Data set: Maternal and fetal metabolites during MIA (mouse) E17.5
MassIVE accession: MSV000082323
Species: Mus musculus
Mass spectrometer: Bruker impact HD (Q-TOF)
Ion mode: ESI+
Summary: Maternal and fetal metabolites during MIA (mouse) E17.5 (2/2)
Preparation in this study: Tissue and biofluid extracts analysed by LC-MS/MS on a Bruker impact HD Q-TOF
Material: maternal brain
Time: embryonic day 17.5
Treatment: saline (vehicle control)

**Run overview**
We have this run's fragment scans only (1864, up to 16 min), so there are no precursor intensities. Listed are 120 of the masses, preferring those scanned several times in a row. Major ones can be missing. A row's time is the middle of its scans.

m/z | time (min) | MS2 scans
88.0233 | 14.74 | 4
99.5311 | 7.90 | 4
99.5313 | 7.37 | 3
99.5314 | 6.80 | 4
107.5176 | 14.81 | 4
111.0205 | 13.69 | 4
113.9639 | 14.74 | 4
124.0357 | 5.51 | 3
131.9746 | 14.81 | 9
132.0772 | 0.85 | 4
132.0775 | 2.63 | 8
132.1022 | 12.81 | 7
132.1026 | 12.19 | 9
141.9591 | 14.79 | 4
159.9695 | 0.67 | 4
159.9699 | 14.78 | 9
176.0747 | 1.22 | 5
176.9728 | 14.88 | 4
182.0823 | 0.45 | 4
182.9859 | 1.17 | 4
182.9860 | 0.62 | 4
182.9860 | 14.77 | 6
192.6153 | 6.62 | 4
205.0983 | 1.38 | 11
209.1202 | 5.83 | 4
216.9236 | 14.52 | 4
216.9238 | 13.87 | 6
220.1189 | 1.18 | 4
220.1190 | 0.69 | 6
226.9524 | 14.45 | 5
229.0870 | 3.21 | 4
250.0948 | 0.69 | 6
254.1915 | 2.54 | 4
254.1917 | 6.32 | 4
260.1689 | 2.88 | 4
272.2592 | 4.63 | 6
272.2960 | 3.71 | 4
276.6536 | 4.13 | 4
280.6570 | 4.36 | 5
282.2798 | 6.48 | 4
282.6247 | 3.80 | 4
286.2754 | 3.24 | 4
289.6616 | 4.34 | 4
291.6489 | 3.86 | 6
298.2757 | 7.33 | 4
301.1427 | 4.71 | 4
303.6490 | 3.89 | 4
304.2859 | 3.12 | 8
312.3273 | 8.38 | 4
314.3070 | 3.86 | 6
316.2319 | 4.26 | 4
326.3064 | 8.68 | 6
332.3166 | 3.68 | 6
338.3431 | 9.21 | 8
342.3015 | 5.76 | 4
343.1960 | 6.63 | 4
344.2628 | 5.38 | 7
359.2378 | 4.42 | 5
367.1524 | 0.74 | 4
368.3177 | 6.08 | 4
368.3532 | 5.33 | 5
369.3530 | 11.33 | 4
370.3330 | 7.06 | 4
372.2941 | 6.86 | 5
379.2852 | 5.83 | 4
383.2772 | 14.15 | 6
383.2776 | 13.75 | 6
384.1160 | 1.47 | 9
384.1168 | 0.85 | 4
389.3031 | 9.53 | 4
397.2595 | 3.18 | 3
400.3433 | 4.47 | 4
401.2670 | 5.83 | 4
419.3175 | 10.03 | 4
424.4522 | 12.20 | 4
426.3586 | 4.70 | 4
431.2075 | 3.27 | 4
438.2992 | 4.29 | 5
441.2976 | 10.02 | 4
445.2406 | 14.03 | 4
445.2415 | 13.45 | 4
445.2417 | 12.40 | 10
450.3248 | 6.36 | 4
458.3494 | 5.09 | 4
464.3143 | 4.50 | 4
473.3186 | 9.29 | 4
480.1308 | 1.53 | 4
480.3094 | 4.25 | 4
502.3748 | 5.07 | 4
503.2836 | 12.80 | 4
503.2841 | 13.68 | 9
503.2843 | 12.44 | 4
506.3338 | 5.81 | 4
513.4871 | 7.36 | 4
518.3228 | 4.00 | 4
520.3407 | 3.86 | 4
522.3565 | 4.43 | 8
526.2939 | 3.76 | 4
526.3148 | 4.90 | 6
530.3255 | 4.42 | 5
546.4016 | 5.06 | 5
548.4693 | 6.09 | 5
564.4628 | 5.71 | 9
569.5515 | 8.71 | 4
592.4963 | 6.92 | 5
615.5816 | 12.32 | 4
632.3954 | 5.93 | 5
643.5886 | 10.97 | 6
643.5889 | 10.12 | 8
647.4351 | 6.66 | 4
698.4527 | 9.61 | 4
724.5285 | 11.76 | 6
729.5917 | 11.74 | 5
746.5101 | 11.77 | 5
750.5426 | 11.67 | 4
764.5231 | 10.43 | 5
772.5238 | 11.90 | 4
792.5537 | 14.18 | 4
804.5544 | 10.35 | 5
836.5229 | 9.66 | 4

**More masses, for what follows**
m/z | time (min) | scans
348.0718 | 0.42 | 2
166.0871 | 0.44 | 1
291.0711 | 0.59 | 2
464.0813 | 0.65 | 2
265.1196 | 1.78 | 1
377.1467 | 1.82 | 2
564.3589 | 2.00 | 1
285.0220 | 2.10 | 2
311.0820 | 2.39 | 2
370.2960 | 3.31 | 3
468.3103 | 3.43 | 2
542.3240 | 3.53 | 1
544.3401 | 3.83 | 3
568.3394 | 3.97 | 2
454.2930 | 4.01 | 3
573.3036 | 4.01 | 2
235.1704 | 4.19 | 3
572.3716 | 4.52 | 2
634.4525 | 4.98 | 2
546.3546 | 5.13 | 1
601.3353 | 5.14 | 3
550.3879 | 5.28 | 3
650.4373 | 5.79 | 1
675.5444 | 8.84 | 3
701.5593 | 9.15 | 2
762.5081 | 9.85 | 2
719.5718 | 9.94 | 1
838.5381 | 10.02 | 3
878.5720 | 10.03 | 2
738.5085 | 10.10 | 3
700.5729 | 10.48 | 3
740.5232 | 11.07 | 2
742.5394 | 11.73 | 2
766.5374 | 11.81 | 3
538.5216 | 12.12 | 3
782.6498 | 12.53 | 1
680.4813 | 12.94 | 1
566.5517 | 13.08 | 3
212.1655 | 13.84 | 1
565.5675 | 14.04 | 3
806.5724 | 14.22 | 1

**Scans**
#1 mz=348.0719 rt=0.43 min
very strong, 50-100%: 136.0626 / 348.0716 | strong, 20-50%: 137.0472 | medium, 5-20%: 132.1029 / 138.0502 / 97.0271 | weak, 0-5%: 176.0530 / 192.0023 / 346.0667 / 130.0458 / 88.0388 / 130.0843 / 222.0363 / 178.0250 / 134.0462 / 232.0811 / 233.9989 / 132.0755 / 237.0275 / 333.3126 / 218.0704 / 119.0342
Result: [M+H]+ of C10H14N5O7P: adenosine 5'-monophosphate, Nc1ncnc2c1ncn2C1OC(COP(=O)(O)O)C(O)C1O, or an isomer much like it. Confidence 0.96.
Peaks: m/z 136.0626 C5H6N5+; m/z 348.0716 C10H15N5O7P+ precursor
Ranked candidates for C10H14N5O7P [M+H]+: 0.48 adenosine 5'-monophosphate, Nc1ncnc2c1ncn2C1OC(COP(=O)(O)O)C(O)C1O; 0.11 2'-Adenylic acid, Nc1ncnc2c1ncn2C1OC(CO)C(O)C1OP(=O)(O)O; 0.11 7-(5-O-phosphono-ribofuranosyl)-7H-purin-2-amine, N=c1nc2ncn(C3OC(COP(=O)(O)O)C(O)C3O)c2c[nH]1; 0.07 3'-AMP, Nc1ncnc2c1ncn2C1OC(CO)C(OP(=O)(O)O)C1O; 0.04 Nc1ncnc2c1ncn2C1(O)OCC(OCP(=O)(O)O)C1O; 0.19 none of these

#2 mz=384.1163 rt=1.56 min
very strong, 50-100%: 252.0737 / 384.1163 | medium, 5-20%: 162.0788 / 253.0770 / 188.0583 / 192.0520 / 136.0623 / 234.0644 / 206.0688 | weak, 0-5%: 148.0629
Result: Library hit: S-N6-succinyladenosine; C14H17N5O8; [M+H]+; O=C(O)CC(Nc1ncnc2c1ncn2C1OC(CO)C(O)C1O)C(=O)O. (Purine nucleosides).
Peaks: m/z 136.0623 C5H6N5+ protonated adenine; m/z 148.0629 C6H6N5+; m/z 162.0788 C9H10N2O+•; m/z 188.0583 C10H8N2O2+•; m/z 192.0520 C7H6N5O2+; m/z 252.0737 C9H10N5O4+; m/z 384.1163 C14H18N5O8+ precursor

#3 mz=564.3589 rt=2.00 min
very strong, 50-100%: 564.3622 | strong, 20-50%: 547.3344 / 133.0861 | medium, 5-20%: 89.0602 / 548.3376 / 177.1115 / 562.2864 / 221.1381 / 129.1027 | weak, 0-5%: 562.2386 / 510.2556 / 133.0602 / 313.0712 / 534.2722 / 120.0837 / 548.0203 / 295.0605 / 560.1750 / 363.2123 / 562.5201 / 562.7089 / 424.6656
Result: [M+NH4]+ of C24H50O13, probably dodecaethylene glycol, OCCOCCOCCOCCOCCOCCOCCOCCOCCOCCOCCOCCO. Confidence 0.85.
Peaks: m/z 89.0602 C4H9O2+; m/z 133.0861 C6H13O3+; m/z 177.1115 C8H17O4+; m/z 221.1381 C10H21O5+; m/z 547.3344 C24H51O13+; m/z 564.3622 C24H54NO13+ precursor
Ranked candidates for C24H50O13 [M+NH4]+: 0.85 dodecaethylene glycol, OCCOCCOCCOCCOCCOCCOCCOCCOCCOCCOCCOCCO; 0.15 none of these

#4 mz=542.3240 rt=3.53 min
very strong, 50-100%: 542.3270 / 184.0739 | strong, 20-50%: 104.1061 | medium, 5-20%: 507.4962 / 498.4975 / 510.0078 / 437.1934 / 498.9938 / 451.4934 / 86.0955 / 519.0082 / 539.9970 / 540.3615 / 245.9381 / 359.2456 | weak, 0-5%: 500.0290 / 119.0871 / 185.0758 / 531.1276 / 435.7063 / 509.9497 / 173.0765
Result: lysophosphatidylcholine; LPC 20:5; C28H48NO7P; [M+H]+. The chain is known only by its carbons and double bonds.
Peaks: m/z 184.0739 C5H15NO4P+; m/z 542.3270 C28H49NO7P+ precursor

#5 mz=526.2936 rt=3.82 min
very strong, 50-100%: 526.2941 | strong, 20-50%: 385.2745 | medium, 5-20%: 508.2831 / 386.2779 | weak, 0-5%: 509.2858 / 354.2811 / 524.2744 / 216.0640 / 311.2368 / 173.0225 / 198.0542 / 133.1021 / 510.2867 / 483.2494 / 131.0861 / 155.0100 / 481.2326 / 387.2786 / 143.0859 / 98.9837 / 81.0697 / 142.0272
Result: Fragments are those of a lysophosphatidylethanolamine. Mass fits LPE 22:6, C27H44NO7P, as [M+H]+.
Peaks: m/z 216.0640 C5H15NO6P+; m/z 311.2368 C22H31O+; m/z 354.2811 C24H36NO+; m/z 385.2745 C25H37O3+; m/z 508.2831 C27H43NO6P+; m/z 526.2941 C27H45NO7P+ precursor

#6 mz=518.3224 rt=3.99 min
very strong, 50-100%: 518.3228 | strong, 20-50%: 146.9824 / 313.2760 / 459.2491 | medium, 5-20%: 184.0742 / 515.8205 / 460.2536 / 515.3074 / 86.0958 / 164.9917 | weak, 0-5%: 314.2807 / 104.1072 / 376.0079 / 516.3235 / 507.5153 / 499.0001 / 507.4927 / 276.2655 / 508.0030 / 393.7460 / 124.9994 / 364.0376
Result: Likely the lipid LPC 16:0 (C24H50NO7P, [M+Na]+). Confidence 0.81.
Peaks: m/z 86.0958 C5H12N+; m/z 104.1072 C5H14NO+; m/z 146.9824 C2H5NaO4P+; m/z 164.9917 C2H7NaO5P+; m/z 276.2655 C17H35NNa+; m/z 459.2491 C21H41NaO7P+; m/z 518.3228 C24H50NNaO7P+ precursor

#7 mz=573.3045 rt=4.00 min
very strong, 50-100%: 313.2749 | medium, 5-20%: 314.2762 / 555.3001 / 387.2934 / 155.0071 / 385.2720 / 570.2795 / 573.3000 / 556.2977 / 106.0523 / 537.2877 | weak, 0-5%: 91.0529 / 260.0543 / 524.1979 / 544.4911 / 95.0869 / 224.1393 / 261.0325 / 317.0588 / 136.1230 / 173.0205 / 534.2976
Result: Tentatively the lipid LPI 16:0 (C25H49O12P, [M+H]+). Confidence 0.64.
Peaks: m/z 313.2749 C19H37O3+; m/z 385.2720 C18H42O6P+; m/z 573.3000 C25H50O12P+ precursor

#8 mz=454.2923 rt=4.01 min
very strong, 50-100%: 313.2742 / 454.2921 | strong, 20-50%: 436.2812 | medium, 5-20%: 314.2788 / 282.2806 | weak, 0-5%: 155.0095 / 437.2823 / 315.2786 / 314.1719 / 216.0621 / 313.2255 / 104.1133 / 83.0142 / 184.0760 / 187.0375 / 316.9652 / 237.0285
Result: Lipid: LPE 16:0 (C21H44NO7P, [M+H]+). The spectrum gives chain length, not branching or attachment site.
Peaks: m/z 282.2806 C18H36NO+; m/z 313.2742 C19H37O3+; m/z 436.2812 C21H43NO6P+; m/z 454.2921 C21H45NO7P+ precursor

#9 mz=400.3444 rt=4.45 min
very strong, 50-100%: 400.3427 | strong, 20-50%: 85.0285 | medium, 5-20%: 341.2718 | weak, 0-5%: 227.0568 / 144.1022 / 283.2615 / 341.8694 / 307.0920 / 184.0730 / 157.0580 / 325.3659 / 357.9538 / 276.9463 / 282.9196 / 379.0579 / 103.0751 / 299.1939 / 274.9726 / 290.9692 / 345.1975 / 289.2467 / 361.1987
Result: Level 3: CAR 16:0 | C23H45NO4 | [M+H]+.
Peaks: m/z 85.0285 C4H5O2+; m/z 103.0751 C5H11O2+; m/z 144.1022 C7H14NO2+; m/z 400.3427 C23H46NO4+ precursor

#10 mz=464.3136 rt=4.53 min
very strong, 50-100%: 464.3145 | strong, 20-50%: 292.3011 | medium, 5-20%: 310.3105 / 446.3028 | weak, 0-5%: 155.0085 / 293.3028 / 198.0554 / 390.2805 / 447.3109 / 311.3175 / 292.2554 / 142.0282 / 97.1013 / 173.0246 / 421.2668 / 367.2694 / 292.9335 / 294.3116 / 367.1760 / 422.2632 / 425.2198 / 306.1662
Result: Level 3: C23H46NO6P | [M+H]+ | LPE O-18:2 or isomer. Class: ether lysophosphatidylethanolamine.
Peaks: m/z 292.3011 C20H38N+; m/z 310.3105 C20H40NO+; m/z 446.3028 C23H45NO5P+; m/z 464.3145 C23H47NO6P+ precursor

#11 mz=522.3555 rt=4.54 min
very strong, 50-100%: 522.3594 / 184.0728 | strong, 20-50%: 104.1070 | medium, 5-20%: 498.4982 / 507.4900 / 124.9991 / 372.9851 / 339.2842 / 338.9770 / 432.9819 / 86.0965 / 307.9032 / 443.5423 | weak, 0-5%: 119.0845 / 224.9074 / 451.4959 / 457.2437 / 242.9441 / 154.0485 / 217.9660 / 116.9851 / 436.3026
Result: Level 3: LPC 18:1 | C26H52NO7P | [M+H]+. Double-bond position and branching are not determined.
Peaks: m/z 86.0965 C5H12N+; m/z 104.1070 C5H14NO+; m/z 124.9991 C2H6O4P+; m/z 184.0728 C5H15NO4P+; m/z 522.3594 C26H53NO7P+ precursor

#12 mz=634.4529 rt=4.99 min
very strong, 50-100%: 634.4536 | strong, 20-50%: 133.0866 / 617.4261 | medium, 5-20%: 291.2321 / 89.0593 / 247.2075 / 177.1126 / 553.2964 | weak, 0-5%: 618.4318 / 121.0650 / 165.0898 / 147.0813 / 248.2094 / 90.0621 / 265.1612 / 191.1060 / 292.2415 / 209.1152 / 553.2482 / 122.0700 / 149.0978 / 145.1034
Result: Tentatively Nonoxynol-9, CCCCCCCCCc1ccc(OCCOCCOCCOCCOCCOCCOCCOCCOCCO)cc1 (C33H60O10, [M+NH4]+). Confidence 0.63. Class: Phenol ethers.
Peaks: m/z 89.0593 C4H9O2+; m/z 121.0650 C8H9O+; m/z 133.0866 C6H13O3+; m/z 147.0813 C10H11O+; m/z 177.1126 C8H17O4+; m/z 191.1060 C12H15O2+; m/z 291.2321 C19H31O2+; m/z 292.2415 C19H32O2+•; m/z 617.4261 C33H61O10+; m/z 634.4536 C33H64NO10+ precursor
Ranked candidates for C33H60O10 [M+NH4]+: 0.63 Nonoxynol-9, CCCCCCCCCc1ccc(OCCOCCOCCOCCOCCOCCOCCOCCOCCO)cc1; 0.07 CCCCCCC(C)(C)c1ccc(OCCOCCOCCOCCOCCOCCOCCOCCOCCO)cc1; 0.06 CCC(C)CCC(CC)c1ccc(OCCOCCOCCOCCOCCOCCOCCOCCOCCO)cc1; 0.04 CCC(C)CC(C)(CC)c1ccc(OCCOCCOCCOCCOCCOCCOCCOCCOCCO)cc1; 0.20 none of these

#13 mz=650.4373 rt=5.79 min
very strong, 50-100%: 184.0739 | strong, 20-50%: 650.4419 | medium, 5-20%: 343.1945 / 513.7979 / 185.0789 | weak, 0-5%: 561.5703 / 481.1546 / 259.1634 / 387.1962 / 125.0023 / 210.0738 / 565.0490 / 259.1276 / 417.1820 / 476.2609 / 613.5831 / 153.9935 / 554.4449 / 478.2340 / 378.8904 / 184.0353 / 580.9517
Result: Tentatively the lipid PC 25:1;O (C33H64NO9P, [M+H]+). A better scan would help confirm this. Confidence 0.69.
Peaks: m/z 184.0739 C5H15NO4P+; m/z 650.4419 C33H65NO9P+ precursor

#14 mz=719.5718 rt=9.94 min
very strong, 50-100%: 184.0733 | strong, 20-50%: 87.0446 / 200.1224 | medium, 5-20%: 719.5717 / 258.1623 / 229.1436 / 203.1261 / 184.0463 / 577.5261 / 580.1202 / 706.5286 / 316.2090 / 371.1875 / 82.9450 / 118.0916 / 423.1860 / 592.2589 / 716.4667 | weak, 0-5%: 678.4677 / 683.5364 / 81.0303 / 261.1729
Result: Tentatively the lipid SM 34:1;O3 (C39H79N2O7P, [M+H]+). Confidence 0.63.
Peaks: m/z 87.0446 C4H7O2+; m/z 184.0733 C5H15NO4P+; m/z 229.1436 C12H21O4+; m/z 719.5717 C39H80N2O7P+ precursor

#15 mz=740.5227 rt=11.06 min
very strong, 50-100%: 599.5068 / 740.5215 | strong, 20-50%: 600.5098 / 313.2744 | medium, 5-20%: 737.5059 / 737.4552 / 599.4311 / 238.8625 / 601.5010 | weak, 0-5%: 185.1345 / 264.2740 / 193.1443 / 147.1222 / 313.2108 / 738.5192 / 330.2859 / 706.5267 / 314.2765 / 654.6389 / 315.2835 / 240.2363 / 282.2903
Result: [M+H]+ of PE 36:4, C41H74NO8P (rule-based lipid annotation). Sum composition; the individual chains are not resolved.
Peaks: m/z 193.1443 C9H21O4+; m/z 313.2744 C19H37O3+; m/z 599.5068 C39H67O4+; m/z 740.5215 C41H75NO8P+ precursor

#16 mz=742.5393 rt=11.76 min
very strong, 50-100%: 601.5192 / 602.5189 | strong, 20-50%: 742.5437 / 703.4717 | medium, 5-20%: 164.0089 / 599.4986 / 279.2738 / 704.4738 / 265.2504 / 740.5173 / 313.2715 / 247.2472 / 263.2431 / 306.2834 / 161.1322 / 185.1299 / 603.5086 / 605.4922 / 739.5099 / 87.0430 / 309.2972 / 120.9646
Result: [M+H]+ of PE 36:3, C41H76NO8P (rule-based lipid annotation). Only the total of carbons and double bonds is known.
Peaks: m/z 161.1322 C12H17+; m/z 601.5192 C39H69O4+; m/z 605.4922 C34H70O6P+; m/z 742.5437 C41H77NO8P+ precursor

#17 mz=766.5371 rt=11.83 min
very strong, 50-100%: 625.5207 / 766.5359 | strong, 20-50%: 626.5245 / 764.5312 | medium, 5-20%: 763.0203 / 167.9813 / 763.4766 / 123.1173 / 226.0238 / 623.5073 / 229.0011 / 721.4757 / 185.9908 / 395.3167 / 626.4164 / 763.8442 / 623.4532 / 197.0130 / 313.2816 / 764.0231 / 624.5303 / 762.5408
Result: [M+H]+ of PE 38:5, C43H76NO8P (rule-based lipid annotation). Only the total of carbons and double bonds is known.
Peaks: m/z 123.1173 C9H15+; m/z 395.3167 C24H43O4+; m/z 623.5073 C41H67O4+; m/z 625.5207 C41H69O4+; m/z 626.4164 C34H61NO7P+; m/z 766.5359 C43H77NO8P+ precursor

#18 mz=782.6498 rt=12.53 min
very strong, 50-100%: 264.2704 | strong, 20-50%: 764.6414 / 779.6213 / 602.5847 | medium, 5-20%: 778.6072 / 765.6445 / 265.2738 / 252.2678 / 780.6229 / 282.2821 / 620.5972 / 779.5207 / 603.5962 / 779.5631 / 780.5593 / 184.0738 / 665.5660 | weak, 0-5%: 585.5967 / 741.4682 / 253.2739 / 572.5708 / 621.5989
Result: Lipid: HexCer 18:1;O2/22:1 (C46H87NO8, [M+H]+).
Peaks: m/z 252.2678 C17H34N+; m/z 264.2704 C18H34N+; m/z 585.5967 C41H77O+; m/z 620.5972 C40H78NO3+; m/z 764.6414 C46H86NO7+

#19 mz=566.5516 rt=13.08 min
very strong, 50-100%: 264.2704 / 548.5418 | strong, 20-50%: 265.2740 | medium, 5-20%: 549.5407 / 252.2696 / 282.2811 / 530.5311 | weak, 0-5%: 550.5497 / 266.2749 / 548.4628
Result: Level 3: Cer 18:1;O2/18:0 | C36H71NO3 | [M+H]+. Double-bond positions are not determined.
Peaks: m/z 252.2696 C17H34N+; m/z 264.2704 C18H34N+; m/z 530.5311 C36H68NO+; m/z 548.5418 C36H70NO2+

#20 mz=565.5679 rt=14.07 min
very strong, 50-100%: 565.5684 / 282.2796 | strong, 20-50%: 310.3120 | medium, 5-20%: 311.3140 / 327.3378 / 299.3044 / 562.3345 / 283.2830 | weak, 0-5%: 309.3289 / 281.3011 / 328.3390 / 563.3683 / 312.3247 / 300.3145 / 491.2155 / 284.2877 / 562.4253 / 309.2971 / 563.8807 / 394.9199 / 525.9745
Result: Likely N-[2-(hexadecanoylamino)ethyl]octadecanamide, CCCCCCCCCCCCCCCCCC(=O)NCCNC(=O)CCCCCCCCCCCCCCC or a close isomer (C36H72N2O2, [M+H]+). Confidence 0.73. Class: Fatty Acyls. A better scan would help confirm this.
Peaks: m/z 282.2796 C18H36NO+; m/z 310.3120 C20H40NO+; m/z 327.3378 C20H43N2O+; m/z 565.5684 C36H73N2O2+ precursor

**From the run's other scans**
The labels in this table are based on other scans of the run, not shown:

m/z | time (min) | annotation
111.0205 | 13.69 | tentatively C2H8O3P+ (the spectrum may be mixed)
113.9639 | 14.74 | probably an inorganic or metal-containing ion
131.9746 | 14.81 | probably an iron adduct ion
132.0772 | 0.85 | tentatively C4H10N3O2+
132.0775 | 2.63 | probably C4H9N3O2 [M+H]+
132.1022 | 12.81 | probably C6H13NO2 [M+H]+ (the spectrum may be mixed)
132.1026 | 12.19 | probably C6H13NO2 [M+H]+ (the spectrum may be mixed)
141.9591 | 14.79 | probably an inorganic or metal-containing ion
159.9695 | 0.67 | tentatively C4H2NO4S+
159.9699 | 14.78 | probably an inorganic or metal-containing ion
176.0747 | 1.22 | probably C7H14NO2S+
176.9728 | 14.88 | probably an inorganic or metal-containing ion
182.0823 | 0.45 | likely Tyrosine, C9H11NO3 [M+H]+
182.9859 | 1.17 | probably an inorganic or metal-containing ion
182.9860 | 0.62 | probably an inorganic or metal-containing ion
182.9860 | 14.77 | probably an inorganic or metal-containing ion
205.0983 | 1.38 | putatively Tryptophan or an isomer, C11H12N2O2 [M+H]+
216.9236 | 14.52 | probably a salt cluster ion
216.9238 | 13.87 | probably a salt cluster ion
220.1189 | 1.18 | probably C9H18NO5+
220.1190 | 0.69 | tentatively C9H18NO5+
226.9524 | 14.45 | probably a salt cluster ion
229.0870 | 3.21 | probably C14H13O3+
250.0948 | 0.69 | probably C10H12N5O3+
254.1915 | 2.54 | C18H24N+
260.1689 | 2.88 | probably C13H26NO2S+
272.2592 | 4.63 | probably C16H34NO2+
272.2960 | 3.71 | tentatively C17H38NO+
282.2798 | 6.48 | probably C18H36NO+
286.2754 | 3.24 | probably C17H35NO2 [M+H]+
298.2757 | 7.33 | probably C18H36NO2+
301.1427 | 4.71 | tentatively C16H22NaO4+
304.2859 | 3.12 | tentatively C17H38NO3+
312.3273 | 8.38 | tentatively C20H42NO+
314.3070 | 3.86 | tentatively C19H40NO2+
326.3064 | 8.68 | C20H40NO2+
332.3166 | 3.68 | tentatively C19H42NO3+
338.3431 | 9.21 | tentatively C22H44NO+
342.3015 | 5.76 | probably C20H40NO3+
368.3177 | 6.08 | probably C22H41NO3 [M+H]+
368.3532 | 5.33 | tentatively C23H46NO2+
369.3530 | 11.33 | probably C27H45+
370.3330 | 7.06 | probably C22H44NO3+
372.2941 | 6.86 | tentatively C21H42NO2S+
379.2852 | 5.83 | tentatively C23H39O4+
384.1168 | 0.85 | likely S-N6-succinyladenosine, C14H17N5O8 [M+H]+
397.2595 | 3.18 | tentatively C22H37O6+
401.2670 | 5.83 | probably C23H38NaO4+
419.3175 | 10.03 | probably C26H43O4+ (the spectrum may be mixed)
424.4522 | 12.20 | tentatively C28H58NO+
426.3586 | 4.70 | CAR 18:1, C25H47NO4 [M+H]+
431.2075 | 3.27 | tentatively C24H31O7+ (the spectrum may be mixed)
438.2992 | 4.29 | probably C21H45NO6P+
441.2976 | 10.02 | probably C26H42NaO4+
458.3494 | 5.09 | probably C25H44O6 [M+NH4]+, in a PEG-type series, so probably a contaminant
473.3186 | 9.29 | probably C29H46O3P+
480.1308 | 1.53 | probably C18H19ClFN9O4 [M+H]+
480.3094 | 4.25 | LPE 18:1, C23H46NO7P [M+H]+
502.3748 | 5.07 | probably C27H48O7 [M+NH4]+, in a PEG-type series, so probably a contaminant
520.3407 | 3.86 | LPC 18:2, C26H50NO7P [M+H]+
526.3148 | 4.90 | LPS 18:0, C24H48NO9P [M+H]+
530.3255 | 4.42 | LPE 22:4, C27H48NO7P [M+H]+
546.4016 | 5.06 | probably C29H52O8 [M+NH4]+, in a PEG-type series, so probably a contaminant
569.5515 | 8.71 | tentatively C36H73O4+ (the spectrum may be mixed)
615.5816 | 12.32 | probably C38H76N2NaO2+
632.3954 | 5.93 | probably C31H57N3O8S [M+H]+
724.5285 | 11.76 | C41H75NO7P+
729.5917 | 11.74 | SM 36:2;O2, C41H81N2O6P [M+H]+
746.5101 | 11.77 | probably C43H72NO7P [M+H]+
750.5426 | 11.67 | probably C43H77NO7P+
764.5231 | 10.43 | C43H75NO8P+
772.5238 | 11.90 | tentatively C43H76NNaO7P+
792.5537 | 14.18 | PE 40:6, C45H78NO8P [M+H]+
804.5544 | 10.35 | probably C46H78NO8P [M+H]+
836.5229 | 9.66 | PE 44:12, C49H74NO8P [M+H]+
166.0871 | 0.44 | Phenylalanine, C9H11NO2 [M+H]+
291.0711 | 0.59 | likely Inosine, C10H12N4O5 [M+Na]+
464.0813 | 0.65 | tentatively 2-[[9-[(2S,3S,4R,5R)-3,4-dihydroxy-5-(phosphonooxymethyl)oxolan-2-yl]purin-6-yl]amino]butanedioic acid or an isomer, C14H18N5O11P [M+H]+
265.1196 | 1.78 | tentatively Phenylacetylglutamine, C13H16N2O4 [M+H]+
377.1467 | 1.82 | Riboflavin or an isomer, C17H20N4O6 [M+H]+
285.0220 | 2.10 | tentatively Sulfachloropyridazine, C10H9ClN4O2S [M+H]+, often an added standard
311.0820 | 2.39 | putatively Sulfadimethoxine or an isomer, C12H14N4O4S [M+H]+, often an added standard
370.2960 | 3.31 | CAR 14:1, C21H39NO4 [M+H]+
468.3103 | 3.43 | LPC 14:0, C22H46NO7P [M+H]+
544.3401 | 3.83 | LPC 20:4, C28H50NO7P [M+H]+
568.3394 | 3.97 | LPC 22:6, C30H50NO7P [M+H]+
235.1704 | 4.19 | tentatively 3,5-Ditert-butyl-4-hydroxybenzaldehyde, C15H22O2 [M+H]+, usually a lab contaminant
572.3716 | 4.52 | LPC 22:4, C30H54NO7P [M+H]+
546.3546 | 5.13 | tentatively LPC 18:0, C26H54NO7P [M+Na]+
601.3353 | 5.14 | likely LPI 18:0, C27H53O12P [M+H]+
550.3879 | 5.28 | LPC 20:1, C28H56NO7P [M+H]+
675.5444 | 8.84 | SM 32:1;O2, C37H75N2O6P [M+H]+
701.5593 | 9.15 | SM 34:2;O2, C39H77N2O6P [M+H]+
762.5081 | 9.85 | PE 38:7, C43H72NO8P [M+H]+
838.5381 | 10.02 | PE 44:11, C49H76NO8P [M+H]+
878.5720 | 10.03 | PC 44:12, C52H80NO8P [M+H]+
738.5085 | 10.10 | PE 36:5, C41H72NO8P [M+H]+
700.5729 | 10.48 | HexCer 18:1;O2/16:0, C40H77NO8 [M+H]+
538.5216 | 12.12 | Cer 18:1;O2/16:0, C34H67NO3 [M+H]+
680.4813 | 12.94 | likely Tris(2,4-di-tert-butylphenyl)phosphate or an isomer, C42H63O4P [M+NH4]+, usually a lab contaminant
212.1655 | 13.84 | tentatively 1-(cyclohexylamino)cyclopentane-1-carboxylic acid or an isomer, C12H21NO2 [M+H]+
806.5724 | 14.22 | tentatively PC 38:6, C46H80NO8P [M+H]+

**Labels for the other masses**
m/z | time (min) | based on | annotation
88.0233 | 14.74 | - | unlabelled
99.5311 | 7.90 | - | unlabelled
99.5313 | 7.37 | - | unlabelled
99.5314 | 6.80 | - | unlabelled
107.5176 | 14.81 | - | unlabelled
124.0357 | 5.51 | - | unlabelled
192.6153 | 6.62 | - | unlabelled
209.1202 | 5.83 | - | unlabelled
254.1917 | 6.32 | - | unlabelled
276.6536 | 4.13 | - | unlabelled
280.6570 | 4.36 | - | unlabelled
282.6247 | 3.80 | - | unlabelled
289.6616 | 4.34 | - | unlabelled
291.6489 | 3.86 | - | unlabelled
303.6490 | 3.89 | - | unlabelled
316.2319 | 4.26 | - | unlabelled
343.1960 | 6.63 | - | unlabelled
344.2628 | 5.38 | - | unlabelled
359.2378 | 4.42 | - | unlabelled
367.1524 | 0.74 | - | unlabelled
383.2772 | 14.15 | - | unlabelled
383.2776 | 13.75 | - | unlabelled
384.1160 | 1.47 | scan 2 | putatively S-N6-succinyladenosine, C14H17N5O8 [M+H]+
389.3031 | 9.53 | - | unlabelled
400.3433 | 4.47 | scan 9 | CAR 16:0, C23H45NO4 [M+H]+
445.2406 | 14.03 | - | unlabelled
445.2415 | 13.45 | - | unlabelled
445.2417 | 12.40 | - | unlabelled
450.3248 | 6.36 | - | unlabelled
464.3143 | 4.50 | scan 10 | tentatively LPE O-18:2 or an isomer, C23H46NO6P [M+H]+
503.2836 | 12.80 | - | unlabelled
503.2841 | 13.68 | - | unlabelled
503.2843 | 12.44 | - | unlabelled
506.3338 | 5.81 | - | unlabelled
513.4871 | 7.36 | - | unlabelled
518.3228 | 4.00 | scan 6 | likely LPC 16:0, C24H50NO7P [M+Na]+
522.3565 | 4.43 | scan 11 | LPC 18:1, C26H52NO7P [M+H]+
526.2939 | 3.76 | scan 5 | LPE 22:6, C27H44NO7P [M+H]+
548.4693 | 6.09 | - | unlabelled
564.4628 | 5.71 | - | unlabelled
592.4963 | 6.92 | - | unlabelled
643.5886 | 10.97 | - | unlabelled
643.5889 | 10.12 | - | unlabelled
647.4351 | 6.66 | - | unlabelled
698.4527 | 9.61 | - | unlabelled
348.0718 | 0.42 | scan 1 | adenosine 5'-monophosphate or an isomer, C10H14N5O7P [M+H]+
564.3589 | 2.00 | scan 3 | likely dodecaethylene glycol, C24H50O13 [M+NH4]+, usually a lab contaminant
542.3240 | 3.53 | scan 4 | LPC 20:5, C28H48NO7P [M+H]+
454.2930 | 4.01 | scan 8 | LPE 16:0, C21H44NO7P [M+H]+
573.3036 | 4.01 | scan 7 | tentatively LPI 16:0, C25H49O12P [M+H]+
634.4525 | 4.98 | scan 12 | tentatively Nonoxynol-9, C33H60O10 [M+NH4]+, usually a lab contaminant
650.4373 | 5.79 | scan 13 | tentatively PC 25:1;O, C33H64NO9P [M+H]+
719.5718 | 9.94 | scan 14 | tentatively SM 34:1;O3, C39H79N2O7P [M+H]+
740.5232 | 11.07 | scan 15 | PE 36:4, C41H74NO8P [M+H]+
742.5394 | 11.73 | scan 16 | PE 36:3, C41H76NO8P [M+H]+
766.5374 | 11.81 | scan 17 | PE 38:5, C43H76NO8P [M+H]+
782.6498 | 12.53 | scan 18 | HexCer 18:1;O2/22:1, C46H87NO8 [M+H]+
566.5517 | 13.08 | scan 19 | Cer 18:1;O2/18:0, C36H71NO3 [M+H]+
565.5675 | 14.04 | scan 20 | likely N-[2-(hexadecanoylamino)ethyl]octadecanamide or an isomer, C36H72N2O2 [M+H]+, usually a lab contaminant

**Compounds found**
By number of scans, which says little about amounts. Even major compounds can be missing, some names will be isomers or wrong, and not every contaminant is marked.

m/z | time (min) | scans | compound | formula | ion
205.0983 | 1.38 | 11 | putatively Tryptophan or an isomer | C11H12N2O2 | [M+H]+
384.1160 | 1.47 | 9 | putatively S-N6-succinyladenosine | C14H17N5O8 | [M+H]+
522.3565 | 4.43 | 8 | LPC 18:1 | C26H52NO7P | [M+H]+
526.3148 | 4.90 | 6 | LPS 18:0 | C24H48NO9P | [M+H]+
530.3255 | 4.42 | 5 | LPE 22:4 | C27H48NO7P | [M+H]+
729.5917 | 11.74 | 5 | SM 36:2;O2 | C41H81N2O6P | [M+H]+
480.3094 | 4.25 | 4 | LPE 18:1 | C23H46NO7P | [M+H]+
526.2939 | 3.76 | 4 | LPE 22:6 | C27H44NO7P | [M+H]+
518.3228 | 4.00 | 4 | likely LPC 16:0 | C24H50NO7P | [M+Na]+
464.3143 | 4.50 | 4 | tentatively LPE O-18:2 or an isomer | C23H46NO6P | [M+H]+
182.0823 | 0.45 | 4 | likely Tyrosine | C9H11NO3 | [M+H]+
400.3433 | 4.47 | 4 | CAR 16:0 | C23H45NO4 | [M+H]+
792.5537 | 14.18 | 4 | PE 40:6 | C45H78NO8P | [M+H]+
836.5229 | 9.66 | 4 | PE 44:12 | C49H74NO8P | [M+H]+
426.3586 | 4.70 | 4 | CAR 18:1 | C25H47NO4 | [M+H]+
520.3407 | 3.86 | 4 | LPC 18:2 | C26H50NO7P | [M+H]+
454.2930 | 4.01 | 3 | LPE 16:0 | C21H44NO7P | [M+H]+
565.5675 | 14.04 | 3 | likely N-[2-(hexadecanoylamino)ethyl]octadecanamide or an isomer, usually a lab contaminant | C36H72N2O2 | [M+H]+
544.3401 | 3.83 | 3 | LPC 20:4 | C28H50NO7P | [M+H]+
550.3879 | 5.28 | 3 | LPC 20:1 | C28H56NO7P | [M+H]+
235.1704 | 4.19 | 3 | tentatively 3,5-Ditert-butyl-4-hydroxybenzaldehyde, usually a lab contaminant | C15H22O2 | [M+H]+
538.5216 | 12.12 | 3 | Cer 18:1;O2/16:0 | C34H67NO3 | [M+H]+
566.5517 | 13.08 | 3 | Cer 18:1;O2/18:0 | C36H71NO3 | [M+H]+
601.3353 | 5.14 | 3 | likely LPI 18:0 | C27H53O12P | [M+H]+
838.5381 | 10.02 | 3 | PE 44:11 | C49H76NO8P | [M+H]+
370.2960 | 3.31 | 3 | CAR 14:1 | C21H39NO4 | [M+H]+
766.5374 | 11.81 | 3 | PE 38:5 | C43H76NO8P | [M+H]+
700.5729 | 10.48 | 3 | HexCer 18:1;O2/16:0 | C40H77NO8 | [M+H]+
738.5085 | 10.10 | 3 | PE 36:5 | C41H72NO8P | [M+H]+
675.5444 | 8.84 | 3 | SM 32:1;O2 | C37H75N2O6P | [M+H]+
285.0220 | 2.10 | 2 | tentatively Sulfachloropyridazine, often an added standard | C10H9ClN4O2S | [M+H]+
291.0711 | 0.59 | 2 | likely Inosine | C10H12N4O5 | [M+Na]+
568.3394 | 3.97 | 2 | LPC 22:6 | C30H50NO7P | [M+H]+
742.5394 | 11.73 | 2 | PE 36:3 | C41H76NO8P | [M+H]+
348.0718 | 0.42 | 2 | adenosine 5'-monophosphate or an isomer | C10H14N5O7P | [M+H]+
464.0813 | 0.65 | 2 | tentatively 2-[[9-[(2S,3S,4R,5R)-3,4-dihydroxy-5-(phosphonooxymethyl)oxolan-2-yl]purin-6-yl]amino]butanedioic acid or an isomer | C14H18N5O11P | [M+H]+
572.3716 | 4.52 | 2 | LPC 22:4 | C30H54NO7P | [M+H]+
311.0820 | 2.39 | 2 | putatively Sulfadimethoxine or an isomer, often an added standard | C12H14N4O4S | [M+H]+
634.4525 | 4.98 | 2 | tentatively Nonoxynol-9, usually a lab contaminant | C33H60O10 | [M+NH4]+
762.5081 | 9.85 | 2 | PE 38:7 | C43H72NO8P | [M+H]+
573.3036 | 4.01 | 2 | tentatively LPI 16:0 | C25H49O12P | [M+H]+
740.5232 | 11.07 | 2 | PE 36:4 | C41H74NO8P | [M+H]+
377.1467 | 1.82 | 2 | Riboflavin or an isomer | C17H20N4O6 | [M+H]+
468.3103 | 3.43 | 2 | LPC 14:0 | C22H46NO7P | [M+H]+
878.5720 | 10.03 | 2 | PC 44:12 | C52H80NO8P | [M+H]+
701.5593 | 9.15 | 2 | SM 34:2;O2 | C39H77N2O6P | [M+H]+
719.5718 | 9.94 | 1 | tentatively SM 34:1;O3 | C39H79N2O7P | [M+H]+
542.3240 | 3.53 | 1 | LPC 20:5 | C28H48NO7P | [M+H]+
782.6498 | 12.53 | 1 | HexCer 18:1;O2/22:1 | C46H87NO8 | [M+H]+
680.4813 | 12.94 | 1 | likely Tris(2,4-di-tert-butylphenyl)phosphate or an isomer, usually a lab contaminant | C42H63O4P | [M+NH4]+
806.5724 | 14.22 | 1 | tentatively PC 38:6 | C46H80NO8P | [M+H]+
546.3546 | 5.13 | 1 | tentatively LPC 18:0 | C26H54NO7P | [M+Na]+
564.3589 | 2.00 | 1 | likely dodecaethylene glycol, usually a lab contaminant | C24H50O13 | [M+NH4]+
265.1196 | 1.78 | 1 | tentatively Phenylacetylglutamine | C13H16N2O4 | [M+H]+
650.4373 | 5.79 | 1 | tentatively PC 25:1;O | C33H64NO9P | [M+H]+
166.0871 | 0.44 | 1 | Phenylalanine | C9H11NO2 | [M+H]+
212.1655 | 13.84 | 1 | tentatively 1-(cyclohexylamino)cyclopentane-1-carboxylic acid or an isomer | C12H21NO2 | [M+H]+